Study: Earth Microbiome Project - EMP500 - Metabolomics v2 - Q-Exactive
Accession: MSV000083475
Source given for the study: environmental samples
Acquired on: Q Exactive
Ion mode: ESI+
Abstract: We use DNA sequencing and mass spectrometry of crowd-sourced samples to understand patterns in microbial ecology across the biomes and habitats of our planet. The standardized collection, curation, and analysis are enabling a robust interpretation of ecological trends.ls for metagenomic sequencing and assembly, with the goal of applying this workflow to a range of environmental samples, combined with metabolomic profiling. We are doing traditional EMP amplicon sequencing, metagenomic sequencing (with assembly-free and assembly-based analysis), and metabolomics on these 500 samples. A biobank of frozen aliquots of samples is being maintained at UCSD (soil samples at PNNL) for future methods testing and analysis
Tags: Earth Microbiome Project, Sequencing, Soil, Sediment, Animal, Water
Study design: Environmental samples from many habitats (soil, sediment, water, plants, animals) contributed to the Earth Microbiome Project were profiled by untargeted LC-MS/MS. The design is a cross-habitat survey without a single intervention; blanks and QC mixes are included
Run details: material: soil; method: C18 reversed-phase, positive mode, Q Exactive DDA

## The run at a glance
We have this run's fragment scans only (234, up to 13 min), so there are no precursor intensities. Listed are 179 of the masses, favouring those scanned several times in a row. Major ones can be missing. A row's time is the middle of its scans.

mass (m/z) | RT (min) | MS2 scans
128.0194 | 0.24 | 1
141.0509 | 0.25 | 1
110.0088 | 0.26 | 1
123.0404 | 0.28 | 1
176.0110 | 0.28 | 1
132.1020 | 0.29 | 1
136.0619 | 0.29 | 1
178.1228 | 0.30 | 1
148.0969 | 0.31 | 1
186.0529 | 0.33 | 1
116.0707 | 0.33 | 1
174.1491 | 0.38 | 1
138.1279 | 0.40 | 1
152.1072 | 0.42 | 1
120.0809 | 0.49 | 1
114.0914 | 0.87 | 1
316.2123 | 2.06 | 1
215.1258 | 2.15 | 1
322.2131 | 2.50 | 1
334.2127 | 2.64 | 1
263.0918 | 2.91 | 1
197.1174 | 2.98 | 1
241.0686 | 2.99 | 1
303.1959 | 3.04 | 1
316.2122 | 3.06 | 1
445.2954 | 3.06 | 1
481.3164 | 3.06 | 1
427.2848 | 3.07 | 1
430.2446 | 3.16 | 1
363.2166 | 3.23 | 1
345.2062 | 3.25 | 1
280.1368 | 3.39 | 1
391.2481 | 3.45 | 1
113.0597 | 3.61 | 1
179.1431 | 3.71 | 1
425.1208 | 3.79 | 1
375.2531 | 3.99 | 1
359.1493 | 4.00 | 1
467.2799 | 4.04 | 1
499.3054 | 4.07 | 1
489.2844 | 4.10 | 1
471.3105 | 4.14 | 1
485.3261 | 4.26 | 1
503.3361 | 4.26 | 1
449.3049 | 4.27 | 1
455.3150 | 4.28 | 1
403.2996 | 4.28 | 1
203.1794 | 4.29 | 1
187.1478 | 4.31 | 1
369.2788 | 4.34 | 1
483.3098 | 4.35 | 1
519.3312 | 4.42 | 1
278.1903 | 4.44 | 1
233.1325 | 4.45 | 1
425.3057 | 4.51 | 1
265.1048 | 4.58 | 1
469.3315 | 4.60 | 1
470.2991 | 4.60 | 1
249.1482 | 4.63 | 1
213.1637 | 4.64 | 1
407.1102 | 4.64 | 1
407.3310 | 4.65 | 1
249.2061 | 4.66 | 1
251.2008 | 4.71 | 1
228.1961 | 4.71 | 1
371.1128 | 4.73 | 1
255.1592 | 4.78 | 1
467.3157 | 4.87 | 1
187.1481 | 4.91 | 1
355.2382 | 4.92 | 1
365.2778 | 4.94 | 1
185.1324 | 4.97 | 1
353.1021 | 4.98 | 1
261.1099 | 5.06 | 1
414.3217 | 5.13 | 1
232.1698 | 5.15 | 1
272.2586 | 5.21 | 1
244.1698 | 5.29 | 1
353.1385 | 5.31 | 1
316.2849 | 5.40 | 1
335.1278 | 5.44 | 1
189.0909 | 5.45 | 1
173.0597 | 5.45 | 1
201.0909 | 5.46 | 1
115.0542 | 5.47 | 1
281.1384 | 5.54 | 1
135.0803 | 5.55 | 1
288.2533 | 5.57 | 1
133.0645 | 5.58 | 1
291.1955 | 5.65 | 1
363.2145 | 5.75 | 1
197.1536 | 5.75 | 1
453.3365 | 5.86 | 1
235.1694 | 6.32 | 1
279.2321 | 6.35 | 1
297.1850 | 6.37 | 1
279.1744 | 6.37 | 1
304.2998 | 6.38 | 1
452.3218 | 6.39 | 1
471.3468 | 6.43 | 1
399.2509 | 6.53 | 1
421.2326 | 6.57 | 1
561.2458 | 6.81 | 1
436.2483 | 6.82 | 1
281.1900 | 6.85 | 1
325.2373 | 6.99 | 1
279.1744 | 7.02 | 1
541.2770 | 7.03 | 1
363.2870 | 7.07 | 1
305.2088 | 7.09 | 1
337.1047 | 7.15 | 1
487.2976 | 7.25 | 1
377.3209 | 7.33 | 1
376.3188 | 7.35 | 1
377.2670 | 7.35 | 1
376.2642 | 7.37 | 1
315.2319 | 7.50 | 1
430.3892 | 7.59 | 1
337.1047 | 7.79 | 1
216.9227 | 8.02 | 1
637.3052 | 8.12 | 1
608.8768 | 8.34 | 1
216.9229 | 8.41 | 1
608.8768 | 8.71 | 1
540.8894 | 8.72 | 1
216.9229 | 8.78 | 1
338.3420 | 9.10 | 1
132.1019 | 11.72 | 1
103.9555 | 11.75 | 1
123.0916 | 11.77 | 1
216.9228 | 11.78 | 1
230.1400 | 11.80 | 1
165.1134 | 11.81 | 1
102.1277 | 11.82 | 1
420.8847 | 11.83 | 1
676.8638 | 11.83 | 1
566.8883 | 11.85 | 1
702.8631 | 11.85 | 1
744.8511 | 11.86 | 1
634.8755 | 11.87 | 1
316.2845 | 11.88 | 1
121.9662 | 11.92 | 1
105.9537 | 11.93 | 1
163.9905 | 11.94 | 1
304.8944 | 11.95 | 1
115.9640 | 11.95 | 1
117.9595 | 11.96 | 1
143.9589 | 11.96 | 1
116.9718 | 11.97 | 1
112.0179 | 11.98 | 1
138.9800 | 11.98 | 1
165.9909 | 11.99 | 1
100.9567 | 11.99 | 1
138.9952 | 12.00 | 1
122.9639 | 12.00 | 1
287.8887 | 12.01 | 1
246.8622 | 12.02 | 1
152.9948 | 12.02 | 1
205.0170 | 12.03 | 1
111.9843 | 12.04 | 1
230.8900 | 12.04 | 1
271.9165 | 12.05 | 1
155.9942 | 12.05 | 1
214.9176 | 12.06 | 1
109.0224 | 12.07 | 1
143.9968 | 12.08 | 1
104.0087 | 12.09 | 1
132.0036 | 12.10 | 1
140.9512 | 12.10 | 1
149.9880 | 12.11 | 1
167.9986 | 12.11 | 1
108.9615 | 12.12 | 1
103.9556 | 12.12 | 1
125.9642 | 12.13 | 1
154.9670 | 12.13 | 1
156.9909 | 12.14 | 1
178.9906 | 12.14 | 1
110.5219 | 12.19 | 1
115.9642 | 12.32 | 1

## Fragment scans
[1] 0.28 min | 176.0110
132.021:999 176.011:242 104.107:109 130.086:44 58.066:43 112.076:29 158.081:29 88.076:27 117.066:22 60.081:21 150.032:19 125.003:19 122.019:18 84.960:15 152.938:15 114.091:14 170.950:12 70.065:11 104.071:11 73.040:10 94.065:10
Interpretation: [M+K]+ of C7H7NO2; best candidate, uncertain: Homarine, C[n+]1ccccc1C(=O)[O-]. This ion alone may not settle the call.
Peak assignments:
- 132.021 = C6H7KN+
- 176.011 = precursor

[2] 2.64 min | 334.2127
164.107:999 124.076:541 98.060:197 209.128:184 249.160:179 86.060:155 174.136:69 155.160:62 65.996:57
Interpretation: C18H28N3O3+; most likely C18H27N3O3 as [M+H]+. No structure assigned.
Peak assignments:
- 86.060 = C4H8NO+
- 98.060 = C5H8NO+
- 124.076 = C7H10NO+
- 164.107 = C10H14NO+
- 209.128 = C11H17N2O2+
- 249.160 = C14H21N2O2+
Chance of each structure for C18H27N3O3 [M+H]+:
- 7% O=C1CCCN1C=CCC(CCN1CCCC1=O)N1CCCC1=O (in silico)
- 3% O=C1CCCN1C1CC(N2CCCC2=O)CC(N2CCCC2=O)C1 (in silico)
- 90% other

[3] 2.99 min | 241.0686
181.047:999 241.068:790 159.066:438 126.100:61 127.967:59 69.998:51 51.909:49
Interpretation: [M+Na]+ of C9H14O6; best candidate, uncertain: triacetin, CC(=O)OCC(COC(C)=O)OC(C)=O.
Peak assignments:
- 159.066 = C7H11O4+
- 181.047 = C7H10NaO4+
- 241.068 = precursor
Chance of each structure for C9H14O6 [M+Na]+:
- 55% triacetin, CC(=O)OCC(COC(C)=O)OC(C)=O
- 6% dimethyl 3-acetyloxypentanedioate, COC(=O)CC(CC(=O)OC)OC(C)=O
- 39% other

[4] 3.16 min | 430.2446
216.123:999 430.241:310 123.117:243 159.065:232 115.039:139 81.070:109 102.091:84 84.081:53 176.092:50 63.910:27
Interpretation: [M+H]+ of C21H35NO8, probably COC(=O)CCC(=O)OCCN1C(C)(C)CC(OC(=O)CCC(=O)OC)CC1(C)C. Class: Carboxylic acids and derivatives.
Peak assignments:
- 81.070 = C6H9+
- 84.081 = C5H10N+ tetrahydropyridinium (piperidine type)
- 102.091 = C5H12NO+
- 115.039 = C5H7O3+ (piece *C(=O)CCC(=O)OC)
- 123.117 = C9H15+
- 159.065 = C7H11O4+ (piece *CCOC(=O)CCC(=O)OC)
- 176.092 = C7H14NO4+
- 216.123 = C10H18NO4+
- 430.241 = precursor
Chance of each structure for C21H35NO8 [M+H]+:
- 77% COC(=O)CCC(=O)OCCN1C(C)(C)CC(OC(=O)CCC(=O)OC)CC1(C)C
- 23% other

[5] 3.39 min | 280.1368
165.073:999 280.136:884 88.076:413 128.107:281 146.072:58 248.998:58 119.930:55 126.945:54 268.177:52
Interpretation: Best structure, with high confidence: 2-Methyl-4'-(methylthio)-2-morpholinopropiophenone, CSc1ccc(C(=O)C(C)(C)N2CCOCC2)cc1 (C15H21NO2S, [M+H]+). Class: Benzene and substituted derivatives.
Peak assignments:
- 88.076 = C4H10NO+ (piece *N1CCOCC1)
- 128.107 = C7H14NO+ (piece *C(C)(C)N1CCOCC1)
- 165.073 = C10H13S+
- 280.136 = precursor
Chance of each structure for C15H21NO2S [M+H]+:
- 99% 2-Methyl-4'-(methylthio)-2-morpholinopropiophenone, CSc1ccc(C(=O)C(C)(C)N2CCOCC2)cc1
- 1% other

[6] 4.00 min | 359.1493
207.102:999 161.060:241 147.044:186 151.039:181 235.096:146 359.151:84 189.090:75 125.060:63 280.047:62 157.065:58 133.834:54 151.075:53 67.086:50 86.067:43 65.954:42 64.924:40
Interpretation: Tentatively COc1cc(C(=O)C(C)C(C)C(=O)c2ccc(O)c(OC)c2)ccc1O or a related isomer (C20H22O6, [M+H]+).
Peak assignments:
- 125.060 = C7H9O2+
- 147.044 = C9H7O2+
- 151.039 = C8H7O3+
- 151.075 = C9H11O2+
- 157.065 = C11H9O+
- 161.060 = C10H9O2+
- 189.090 = C12H13O2+
- 207.102 = C12H15O3+
- 235.096 = C13H15O4+
- 359.151 = precursor
Chance of each structure for C20H22O6 [M+H]+:
- 38% COc1cc(C(=O)C(C)C(C)C(=O)c2ccc(O)c(OC)c2)ccc1O
- 3% COc1cc(C(=O)C2COC(c3ccc(O)c(OC)c3)C2C)ccc1O
- 59% other

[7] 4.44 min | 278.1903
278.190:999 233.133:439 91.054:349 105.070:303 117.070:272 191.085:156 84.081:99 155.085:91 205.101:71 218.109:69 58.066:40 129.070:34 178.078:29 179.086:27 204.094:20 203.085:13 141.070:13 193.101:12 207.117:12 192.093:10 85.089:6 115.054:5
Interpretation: [M+H]+, C20H23N, CN(C)CCC=C1c2ccccc2CCc2ccccc21, Amitriptyline [level 2]. Belongs to Benzenoids > Dibenzocycloheptenes.
Peak assignments:
- 58.066 = C3H8N+ dimethyliminium
- 84.081 = C5H10N+
- 91.054 = C7H7+ benzyl/tropylium
- 105.070 = C8H9+
- 115.054 = C9H7+
- 117.070 = C9H9+
- 129.070 = C10H9+
- 141.070 = C11H9+
- 155.085 = C12H11+
- 179.086 = C14H11+
- 191.085 = C15H11+
- 193.101 = C15H13+
- 205.101 = C16H13+ (piece *C=C1c2ccccc2CCc2ccccc21)
- 207.117 = C16H15+ (piece *C=C1c2ccccc2CCc2ccccc21)
- 218.109 = C17H14+•
- 233.133 = C18H17+
- 278.190 = precursor

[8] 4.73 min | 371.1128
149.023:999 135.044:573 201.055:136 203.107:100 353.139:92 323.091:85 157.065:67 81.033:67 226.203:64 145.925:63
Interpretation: C20H19O7+; most likely C20H18O7 as [M+H]+. No structure assigned. Class: Furanoid lignans.
Peak assignments:
- 81.033 = C5H5O+
- 135.044 = C8H7O2+
- 149.023 = C8H5O3+
- 157.065 = C11H9O+
- 201.055 = C12H9O3+
- 203.107 = C13H15O2+
- 323.091 = C19H15O5+
Chance of each structure for C20H18O7 [M+H]+:
- 15% Sesaminone, O=C(c1ccc2c(c1)OCO2)C1COC(c2ccc3c(c2)OCO3)C1CO
- 9% 4-Hydroxysesamin, OC1OC(c2ccc3c(c2)OCO3)C2COC(c3ccc4c(c3)OCO4)C12
- 7% paulownin, OC12COC(c3ccc4c(c3)OCO4)C1COC2c1ccc2c(c1)OCO2
- 3% OC1OCC2C(c3ccc4c(c3)OCO4)OC(c3ccc4c(c3)OCO4)C12
- 3% OC1(c2ccc3c(c2)OCO3)OCC2C(c3ccc4c(c3)OCO4)OCC21 (in silico)
- 63% other

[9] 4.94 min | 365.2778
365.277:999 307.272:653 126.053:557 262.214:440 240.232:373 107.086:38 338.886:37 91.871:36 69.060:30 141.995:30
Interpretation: Lauramidopropyl betaine, CCCCCCCCCCCC(=O)NCCC[N+](C)(C)CC(=O)[O-] or a close isomer (C19H38N2O3, [M+Na]+). Class: Carboxylic acids and derivatives.
Peak assignments:
- 107.086 = C8H11+
- 126.053 = C4H9NNaO2+
- 240.232 = C15H30NO+
- 262.214 = C15H29NNaO+
- 307.272 = C17H36N2NaO+
- 365.277 = precursor

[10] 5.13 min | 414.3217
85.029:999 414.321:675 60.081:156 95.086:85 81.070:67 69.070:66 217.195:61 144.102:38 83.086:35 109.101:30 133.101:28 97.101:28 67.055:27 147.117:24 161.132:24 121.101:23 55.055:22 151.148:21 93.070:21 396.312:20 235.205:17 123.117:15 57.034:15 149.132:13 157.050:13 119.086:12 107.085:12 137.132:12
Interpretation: Lipid: CAR 16:1;O (C23H43NO5, [M+H]+). The places of the oxygens and of any double bond are not determined.
Peak assignments:
- 60.081 = C3H10N+
- 69.070 = C5H9+
- 81.070 = C6H9+
- 85.029 = C4H5O2+
- 95.086 = C7H11+
- 217.195 = C16H25+
- 414.321 = precursor

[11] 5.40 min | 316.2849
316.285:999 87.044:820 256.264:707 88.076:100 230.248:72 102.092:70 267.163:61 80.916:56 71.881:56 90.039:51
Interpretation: Tentatively 2-[dodecyl(2-hydroxyethyl)amino]ethyl acetate, CCCCCCCCCCCCN(CCO)CCOC(C)=O or a related isomer (C18H37NO3, [M+H]+).
Peak assignments:
- 87.044 = C4H7O2+
- 88.076 = C4H10NO+
- 102.092 = C5H12NO+
- 230.248 = C14H32NO+
- 256.264 = C16H34NO+
- 316.285 = precursor
Chance of each structure for C18H37NO3 [M+H]+:
- 35% 2-[dodecyl(2-hydroxyethyl)amino]ethyl acetate, CCCCCCCCCCCCN(CCO)CCOC(C)=O
- 65% other

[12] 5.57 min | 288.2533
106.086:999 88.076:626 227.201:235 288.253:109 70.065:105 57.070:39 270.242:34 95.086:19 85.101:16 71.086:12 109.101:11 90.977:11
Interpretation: Putatively Lauryl diethanolamide (C16H33NO3, [M+H]+): N(CCO)(CCO)C(=O)CCCCCCCCCCC Branching and double-bond position are not determined by this spectrum. Belongs to Lipids and lipid-like molecules / Fatty Acyls.
Peak assignments:
- 57.070 = C4H9+
- 70.065 = C4H8N+
- 71.086 = C5H11+
- 85.101 = C6H13+
- 88.076 = C4H10NO+
- 95.086 = C7H11+
- 106.086 = C4H12NO2+
- 109.101 = C8H13+
- 227.201 = C14H27O2+
- 270.242 = C16H32NO2+
- 288.253 = precursor

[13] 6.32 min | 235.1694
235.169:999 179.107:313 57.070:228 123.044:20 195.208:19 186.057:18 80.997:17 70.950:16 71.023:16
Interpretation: [M+H]+ of C15H22O2, probably 3,5-Ditert-butyl-4-hydroxybenzaldehyde, CC(C)(C)c1cc(C=O)cc(C(C)(C)C)c1O.
Peak assignments:
- 57.070 = C4H9+ (piece *C(C)(C)C)
- 80.997 = C4HO2+
- 123.044 = C7H7O2+
- 179.107 = C11H15O2+ (piece *c1cc(C=O)cc(C(C)(C)C)c1O)
- 235.169 = precursor
Chance of each structure for C15H22O2 [M+H]+:
- 88% 3,5-Ditert-butyl-4-hydroxybenzaldehyde, CC(C)(C)c1cc(C=O)cc(C(C)(C)C)c1O
- 6% 3,5-Di-tert-butylsalicylaldehyde, CC(C)(C)c1cc(C=O)c(O)c(C(C)(C)C)c1
- 6% other

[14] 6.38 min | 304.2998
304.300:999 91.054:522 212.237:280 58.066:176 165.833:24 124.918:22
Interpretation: Benzododecinium, CCCCCCCCCCCC[N+](C)(C)Cc1ccccc1 or a close isomer (C21H38N, [M]+). Class: Benzene and substituted derivatives.
Peak assignments:
- 58.066 = C3H8N+
- 91.054 = C7H7+
- 212.237 = C14H30N+
- 304.300 = precursor

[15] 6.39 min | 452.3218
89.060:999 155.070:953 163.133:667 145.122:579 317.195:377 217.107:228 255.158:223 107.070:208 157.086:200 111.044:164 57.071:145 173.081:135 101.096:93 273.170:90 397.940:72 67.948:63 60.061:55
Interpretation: [M+NH4]+ of C22H42O8; best candidate, uncertain: Bis[2-(2-butoxyethoxy)ethyl] hexandioate, CCCCOCCOCCOC(=O)CCCCC(=O)OCCOCCOCCCC.
Peak assignments:
- 57.071 = C4H9+
- 89.060 = C4H9O2+
- 101.096 = C6H13O+
- 107.070 = C4H11O3+
- 111.044 = C6H7O2+
- 145.122 = C8H17O2+
- 155.070 = C8H11O3+
- 157.086 = C8H13O3+
- 163.133 = C8H19O3+
- 173.081 = C8H13O4+
- 217.107 = C10H17O5+
Chance of each structure for C22H42O8 [M+NH4]+:
- 70% Bis[2-(2-butoxyethoxy)ethyl] hexandioate, CCCCOCCOCCOC(=O)CCCCC(=O)OCCOCCOCCCC
- 30% other

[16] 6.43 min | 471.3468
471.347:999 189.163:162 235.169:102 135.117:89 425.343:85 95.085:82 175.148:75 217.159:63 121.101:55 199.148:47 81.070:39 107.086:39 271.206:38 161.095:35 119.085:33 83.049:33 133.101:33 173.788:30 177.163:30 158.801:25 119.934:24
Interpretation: Tentative: enoxolone (C30H46O4, [M+H]+), CC1(C(=O)O)CCC2(C)CCC3(C)C(=CC(=O)C4C5(C)CCC(O)C(C)(C)C5CCC43C)C2C1, or a close isomer. Alternative with the same formula: CC1(C(=O)O)CCC2(C)CCC3(C)C(=C2C1)CC(=O)C1C2(C)CCC(O)C(C)(C)C2CCC13C. (Lipids and lipid-like molecules / Prenol lipids).
Peak assignments:
- 81.070 = C6H9+
- 95.085 = C7H11+
- 107.086 = C8H11+
- 119.085 = C9H11+
- 121.101 = C9H13+
- 133.101 = C10H13+
- 135.117 = C10H15+
- 175.148 = C13H19+
- 177.163 = C13H21+
- 189.163 = C14H21+
- 199.148 = C15H19+
- 217.159 = C15H21O+
- 235.169 = C15H23O2+
- 271.206 = C19H27O+
- 425.343 = C29H45O2+
- 471.347 = precursor

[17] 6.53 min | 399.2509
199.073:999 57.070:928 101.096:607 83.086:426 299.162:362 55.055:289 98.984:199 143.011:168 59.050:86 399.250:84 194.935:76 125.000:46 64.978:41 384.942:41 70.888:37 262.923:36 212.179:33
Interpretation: Best structure, with high confidence: Tri(butoxyethyl)phosphate, CCCCOCCOP(=O)(OCCOCCCC)OCCOCCCC (C18H39O7P, [M+H]+). Class: Organic phosphoric acids and derivatives.
Peak assignments:
- 55.055 = C4H7+
- 57.070 = C4H9+ (piece *CCCC)
- 59.050 = C3H7O+
- 83.086 = C6H11+
- 98.984 = H4O4P+
- 101.096 = C6H13O+ (piece *CCOCCCC)
- 125.000 = C2H6O4P+
- 143.011 = C2H8O5P+
- 199.073 = C6H16O5P+
- 299.162 = C12H28O6P+ (piece *OP(=O)(OCCOCCCC)OCCOCCCC)
- 399.250 = precursor
Chance of each structure for C18H39O7P [M+H]+:
- 97% Tri(butoxyethyl)phosphate, CCCCOCCOP(=O)(OCCOCCCC)OCCOCCCC
- 3% other

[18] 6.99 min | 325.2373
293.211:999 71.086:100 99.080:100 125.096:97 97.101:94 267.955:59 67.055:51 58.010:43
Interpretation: Tentatively the lipid FA 18:3;O2 methyl ester (C19H32O4, [M+H]+).
Peak assignments:
- 67.055 = C5H7+
- 71.086 = C5H11+
- 97.101 = C7H13+
- 99.080 = C6H11O+
- 125.096 = C8H13O+
- 293.211 = C18H29O3+

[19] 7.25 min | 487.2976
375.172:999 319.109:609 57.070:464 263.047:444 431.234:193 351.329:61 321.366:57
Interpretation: [M+H]+ of C29H43O4P; best candidate, uncertain: CC(C)(C)c1cc2c(c(C(C)(C)C)c1)OP(=O)(O)Oc1c(cc(C(C)(C)C)cc1C(C)(C)C)C2. Class: Organic phosphoric acids and derivatives.
Peak assignments:
- 57.070 = C4H9+
- 263.047 = C13H12O4P+
- 319.109 = C17H20O4P+
- 375.172 = C21H28O4P+
- 431.234 = C25H36O4P+
Chance of each structure for C29H43O4P [M+H]+:
- 53% CC(C)(C)c1cc2c(c(C(C)(C)C)c1)OP(=O)(O)Oc1c(cc(C(C)(C)C)cc1C(C)(C)C)C2
- 4% CC(C)(C)c1ccc2c(C(C)(C)C)c1Cc1c(C(C)(C)C)ccc(c1C(C)(C)C)OP(=O)(O)O2
- 4% COP1(=O)Oc2c(cc(C(C)(C)C)cc2C(C)(C)C)-c2cc(C(C)(C)C)cc(C(C)(C)C)c2O1
- 4% CC(C)(C)c1cc2c(c(C(C)(C)C)c1)Cc1c(cc(C(C)(C)C)cc1C(C)(C)C)OP(=O)(O)O2
- 35% other

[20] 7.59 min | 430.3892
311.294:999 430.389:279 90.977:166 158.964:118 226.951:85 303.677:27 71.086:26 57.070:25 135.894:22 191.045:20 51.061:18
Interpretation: Tentatively bis(2-hydroxyethyl)-methyl-(2-octadecanoyloxyethyl)azanium, CCCCCCCCCCCCCCCCCC(=O)OCC[N+](C)(CCO)CCO or a related isomer (C25H52NO4, [M]+). This scan alone may not settle the call.
Peak assignments:
- 311.294 = C20H39O2+
- 430.389 = precursor

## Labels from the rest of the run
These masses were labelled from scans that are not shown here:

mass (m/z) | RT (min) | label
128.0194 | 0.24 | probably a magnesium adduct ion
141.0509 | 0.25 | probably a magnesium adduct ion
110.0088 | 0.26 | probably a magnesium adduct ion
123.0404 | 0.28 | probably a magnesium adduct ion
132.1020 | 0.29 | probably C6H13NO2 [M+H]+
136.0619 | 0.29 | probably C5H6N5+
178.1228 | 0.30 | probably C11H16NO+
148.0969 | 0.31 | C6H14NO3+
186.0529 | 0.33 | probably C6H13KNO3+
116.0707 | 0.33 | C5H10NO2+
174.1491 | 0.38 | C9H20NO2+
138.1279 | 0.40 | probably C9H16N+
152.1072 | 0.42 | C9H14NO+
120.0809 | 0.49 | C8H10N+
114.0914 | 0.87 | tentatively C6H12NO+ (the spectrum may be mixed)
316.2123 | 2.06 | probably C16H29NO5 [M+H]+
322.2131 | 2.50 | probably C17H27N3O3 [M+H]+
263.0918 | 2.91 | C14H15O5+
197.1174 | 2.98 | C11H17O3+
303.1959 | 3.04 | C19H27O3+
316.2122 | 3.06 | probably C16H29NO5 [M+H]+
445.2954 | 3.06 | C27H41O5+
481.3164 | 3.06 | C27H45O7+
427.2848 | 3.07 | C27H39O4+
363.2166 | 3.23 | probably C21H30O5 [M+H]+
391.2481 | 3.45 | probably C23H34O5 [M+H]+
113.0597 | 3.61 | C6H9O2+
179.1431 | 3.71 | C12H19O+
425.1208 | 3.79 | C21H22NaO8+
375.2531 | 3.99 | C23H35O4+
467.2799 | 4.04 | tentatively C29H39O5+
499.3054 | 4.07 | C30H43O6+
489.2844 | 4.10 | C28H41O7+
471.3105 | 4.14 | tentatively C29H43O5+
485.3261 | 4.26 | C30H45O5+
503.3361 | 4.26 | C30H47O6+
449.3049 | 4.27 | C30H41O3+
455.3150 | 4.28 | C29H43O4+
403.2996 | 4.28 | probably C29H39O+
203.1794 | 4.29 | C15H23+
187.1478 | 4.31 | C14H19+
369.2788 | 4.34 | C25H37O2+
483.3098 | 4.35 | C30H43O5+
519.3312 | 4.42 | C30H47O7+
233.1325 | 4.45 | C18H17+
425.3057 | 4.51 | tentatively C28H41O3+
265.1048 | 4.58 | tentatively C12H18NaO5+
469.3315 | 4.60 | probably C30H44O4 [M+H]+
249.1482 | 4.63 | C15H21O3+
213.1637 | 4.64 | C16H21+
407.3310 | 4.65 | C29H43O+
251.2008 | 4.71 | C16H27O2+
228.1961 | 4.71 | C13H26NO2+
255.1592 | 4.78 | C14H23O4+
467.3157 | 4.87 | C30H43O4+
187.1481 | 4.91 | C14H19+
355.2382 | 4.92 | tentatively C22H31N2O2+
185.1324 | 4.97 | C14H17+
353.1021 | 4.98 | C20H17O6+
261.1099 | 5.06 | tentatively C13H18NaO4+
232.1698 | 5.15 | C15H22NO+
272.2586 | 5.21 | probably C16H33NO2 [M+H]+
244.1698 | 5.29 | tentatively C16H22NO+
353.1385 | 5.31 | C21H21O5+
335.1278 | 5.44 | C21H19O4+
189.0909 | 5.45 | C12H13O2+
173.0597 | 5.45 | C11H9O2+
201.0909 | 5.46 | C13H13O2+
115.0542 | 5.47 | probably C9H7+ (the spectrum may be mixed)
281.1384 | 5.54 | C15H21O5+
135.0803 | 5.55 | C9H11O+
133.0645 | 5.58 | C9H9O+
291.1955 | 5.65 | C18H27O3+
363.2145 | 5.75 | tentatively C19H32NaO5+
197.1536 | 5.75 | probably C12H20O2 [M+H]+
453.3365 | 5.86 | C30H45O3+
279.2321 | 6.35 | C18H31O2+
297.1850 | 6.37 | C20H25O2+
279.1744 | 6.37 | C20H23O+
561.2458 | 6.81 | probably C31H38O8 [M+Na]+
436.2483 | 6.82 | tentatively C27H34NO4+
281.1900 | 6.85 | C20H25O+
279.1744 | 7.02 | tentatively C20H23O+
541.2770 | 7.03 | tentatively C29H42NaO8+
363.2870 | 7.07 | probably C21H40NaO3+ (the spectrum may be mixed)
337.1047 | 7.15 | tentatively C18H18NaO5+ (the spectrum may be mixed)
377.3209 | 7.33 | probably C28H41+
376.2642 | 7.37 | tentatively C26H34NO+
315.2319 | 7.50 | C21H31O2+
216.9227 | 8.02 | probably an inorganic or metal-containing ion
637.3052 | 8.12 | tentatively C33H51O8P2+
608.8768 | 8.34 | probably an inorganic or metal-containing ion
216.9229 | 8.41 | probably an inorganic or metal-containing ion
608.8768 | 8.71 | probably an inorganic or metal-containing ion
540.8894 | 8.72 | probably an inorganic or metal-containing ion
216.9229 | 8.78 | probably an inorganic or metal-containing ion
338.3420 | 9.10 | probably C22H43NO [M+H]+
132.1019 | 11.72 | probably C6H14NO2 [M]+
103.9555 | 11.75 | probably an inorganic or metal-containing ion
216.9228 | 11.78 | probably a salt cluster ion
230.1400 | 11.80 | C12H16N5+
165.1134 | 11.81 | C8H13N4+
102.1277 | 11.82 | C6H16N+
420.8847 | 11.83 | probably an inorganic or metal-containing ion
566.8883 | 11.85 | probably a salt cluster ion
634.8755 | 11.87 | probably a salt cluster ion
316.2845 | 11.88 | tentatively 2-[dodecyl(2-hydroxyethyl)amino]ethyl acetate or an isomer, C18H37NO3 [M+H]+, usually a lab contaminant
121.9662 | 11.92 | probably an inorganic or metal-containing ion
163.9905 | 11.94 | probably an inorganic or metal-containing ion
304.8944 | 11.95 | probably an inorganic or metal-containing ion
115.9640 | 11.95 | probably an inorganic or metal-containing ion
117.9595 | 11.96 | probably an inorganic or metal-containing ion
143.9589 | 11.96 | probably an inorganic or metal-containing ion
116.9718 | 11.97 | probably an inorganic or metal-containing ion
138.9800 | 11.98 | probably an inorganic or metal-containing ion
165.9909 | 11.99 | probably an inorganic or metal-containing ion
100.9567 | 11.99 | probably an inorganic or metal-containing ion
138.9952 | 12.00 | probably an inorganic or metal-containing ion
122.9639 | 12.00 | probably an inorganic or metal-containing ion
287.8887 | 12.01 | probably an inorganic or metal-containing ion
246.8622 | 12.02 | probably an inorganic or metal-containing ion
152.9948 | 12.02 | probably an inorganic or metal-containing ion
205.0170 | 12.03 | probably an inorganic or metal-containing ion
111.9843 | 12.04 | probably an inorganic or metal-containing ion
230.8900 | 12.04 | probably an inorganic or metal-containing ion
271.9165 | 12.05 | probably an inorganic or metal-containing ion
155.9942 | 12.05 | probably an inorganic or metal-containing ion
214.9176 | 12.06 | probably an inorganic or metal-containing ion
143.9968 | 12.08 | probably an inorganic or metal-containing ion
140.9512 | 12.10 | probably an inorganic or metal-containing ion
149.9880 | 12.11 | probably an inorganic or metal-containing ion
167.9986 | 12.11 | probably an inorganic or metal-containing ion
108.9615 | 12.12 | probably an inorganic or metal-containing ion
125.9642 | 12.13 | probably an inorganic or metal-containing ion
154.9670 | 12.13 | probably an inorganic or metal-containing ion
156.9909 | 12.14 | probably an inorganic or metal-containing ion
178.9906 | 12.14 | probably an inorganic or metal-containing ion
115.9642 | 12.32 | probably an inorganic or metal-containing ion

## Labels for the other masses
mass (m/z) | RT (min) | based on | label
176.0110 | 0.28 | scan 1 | tentatively Homarine, C7H7NO2 [M+K]+
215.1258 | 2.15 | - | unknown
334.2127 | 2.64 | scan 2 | probably C18H27N3O3 [M+H]+
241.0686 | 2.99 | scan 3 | tentatively triacetin, C9H14O6 [M+Na]+
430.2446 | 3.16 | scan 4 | likely COC(=O)CCC(=O)OCCN1C(C)(C)CC(OC(=O)CCC(=O)OC)CC1(C)C, C21H35NO8 [M+H]+, usually a lab contaminant
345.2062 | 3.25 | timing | probably [M+H-H2O]+ of the molecule that gives 363.2166 (C21H30O5)
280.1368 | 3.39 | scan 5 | 2-Methyl-4'-(methylthio)-2-morpholinopropiophenone, C15H21NO2S [M+H]+, usually a lab contaminant
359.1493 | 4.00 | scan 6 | tentatively COc1cc(C(=O)C(C)C(C)C(=O)c2ccc(O)c(OC)c2)ccc1O or an isomer, C20H22O6 [M+H]+
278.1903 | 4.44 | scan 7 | putatively Amitriptyline, C20H23N [M+H]+
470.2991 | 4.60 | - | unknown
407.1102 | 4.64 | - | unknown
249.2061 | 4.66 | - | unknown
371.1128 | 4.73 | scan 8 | probably C20H18O7 [M+H]+
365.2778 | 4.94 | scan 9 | Lauramidopropyl betaine or an isomer, C19H38N2O3 [M+Na]+, usually a lab contaminant
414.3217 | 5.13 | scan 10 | CAR 16:1;O, C23H43NO5 [M+H]+
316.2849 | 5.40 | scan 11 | tentatively 2-[dodecyl(2-hydroxyethyl)amino]ethyl acetate or an isomer, C18H37NO3 [M+H]+, usually a lab contaminant
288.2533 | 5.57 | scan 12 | putatively Lauryl diethanolamide or an isomer, C16H33NO3 [M+H]+, usually a lab contaminant
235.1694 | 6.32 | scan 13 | likely 3,5-Ditert-butyl-4-hydroxybenzaldehyde, C15H22O2 [M+H]+, usually a lab contaminant
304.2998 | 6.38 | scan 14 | Benzododecinium or an isomer, C21H38N [M]+, usually a lab contaminant
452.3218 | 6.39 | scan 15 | tentatively Bis[2-(2-butoxyethoxy)ethyl] hexandioate, C22H42O8 [M+NH4]+, usually a lab contaminant
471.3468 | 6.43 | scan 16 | tentatively enoxolone or an isomer, C30H46O4 [M+H]+
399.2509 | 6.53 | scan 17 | Tri(butoxyethyl)phosphate, C18H39O7P [M+H]+, usually a lab contaminant
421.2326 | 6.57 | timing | probably [M+Na]+ of the molecule that gives 399.2509 (Tri(butoxyethyl)phosphate), usually a lab contaminant
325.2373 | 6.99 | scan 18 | tentatively FA 18:3;O2 methyl ester, C19H32O4 [M+H]+
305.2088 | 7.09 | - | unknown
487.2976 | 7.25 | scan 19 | tentatively CC(C)(C)c1cc2c(c(C(C)(C)C)c1)OP(=O)(O)Oc1c(cc(C(C)(C)C)cc1C(C)(C)C)C2, C29H43O4P [M+H]+, usually a lab contaminant
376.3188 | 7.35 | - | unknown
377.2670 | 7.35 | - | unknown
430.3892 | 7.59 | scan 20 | tentatively bis(2-hydroxyethyl)-methyl-(2-octadecanoyloxyethyl)azanium or an isomer, C25H52NO4 [M]+, usually a lab contaminant
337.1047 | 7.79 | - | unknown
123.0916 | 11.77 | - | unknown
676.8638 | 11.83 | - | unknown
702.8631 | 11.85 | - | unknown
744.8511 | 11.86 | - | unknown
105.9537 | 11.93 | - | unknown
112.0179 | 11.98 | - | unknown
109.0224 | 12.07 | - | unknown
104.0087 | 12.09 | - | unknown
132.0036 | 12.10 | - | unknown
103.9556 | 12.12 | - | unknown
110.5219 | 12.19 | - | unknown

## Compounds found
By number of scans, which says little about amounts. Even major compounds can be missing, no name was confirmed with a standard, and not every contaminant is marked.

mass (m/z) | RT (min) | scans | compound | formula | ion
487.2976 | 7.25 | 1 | tentatively CC(C)(C)c1cc2c(c(C(C)(C)C)c1)OP(=O)(O)Oc1c(cc(C(C)(C)C)cc1C(C)(C)C)C2, usually a lab contaminant | C29H43O4P | [M+H]+
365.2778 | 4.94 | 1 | Lauramidopropyl betaine or an isomer, usually a lab contaminant | C19H38N2O3 | [M+Na]+
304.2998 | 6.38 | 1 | Benzododecinium or an isomer, usually a lab contaminant | C21H38N | [M]+
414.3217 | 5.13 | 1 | CAR 16:1;O | C23H43NO5 | [M+H]+
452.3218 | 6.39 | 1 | tentatively Bis[2-(2-butoxyethoxy)ethyl] hexandioate, usually a lab contaminant | C22H42O8 | [M+NH4]+
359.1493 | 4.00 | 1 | tentatively COc1cc(C(=O)C(C)C(C)C(=O)c2ccc(O)c(OC)c2)ccc1O or an isomer | C20H22O6 | [M+H]+
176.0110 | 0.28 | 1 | tentatively Homarine | C7H7NO2 | [M+K]+
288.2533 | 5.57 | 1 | putatively Lauryl diethanolamide or an isomer, usually a lab contaminant | C16H33NO3 | [M+H]+
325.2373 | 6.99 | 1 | tentatively FA 18:3;O2 methyl ester | C19H32O4 | [M+H]+
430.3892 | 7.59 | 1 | tentatively bis(2-hydroxyethyl)-methyl-(2-octadecanoyloxyethyl)azanium or an isomer, usually a lab contaminant | C25H52NO4 | [M]+
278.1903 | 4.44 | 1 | putatively Amitriptyline | C20H23N | [M+H]+
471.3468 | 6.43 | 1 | tentatively enoxolone or an isomer | C30H46O4 | [M+H]+
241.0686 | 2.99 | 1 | tentatively triacetin | C9H14O6 | [M+Na]+
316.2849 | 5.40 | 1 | tentatively 2-[dodecyl(2-hydroxyethyl)amino]ethyl acetate or an isomer, usually a lab contaminant | C18H37NO3 | [M+H]+
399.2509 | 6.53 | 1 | Tri(butoxyethyl)phosphate, usually a lab contaminant | C18H39O7P | [M+H]+
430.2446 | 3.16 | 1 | likely COC(=O)CCC(=O)OCCN1C(C)(C)CC(OC(=O)CCC(=O)OC)CC1(C)C, usually a lab contaminant | C21H35NO8 | [M+H]+
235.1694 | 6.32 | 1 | likely 3,5-Ditert-butyl-4-hydroxybenzaldehyde, usually a lab contaminant | C15H22O2 | [M+H]+
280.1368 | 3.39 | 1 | 2-Methyl-4'-(methylthio)-2-morpholinopropiophenone, usually a lab contaminant | C15H21NO2S | [M+H]+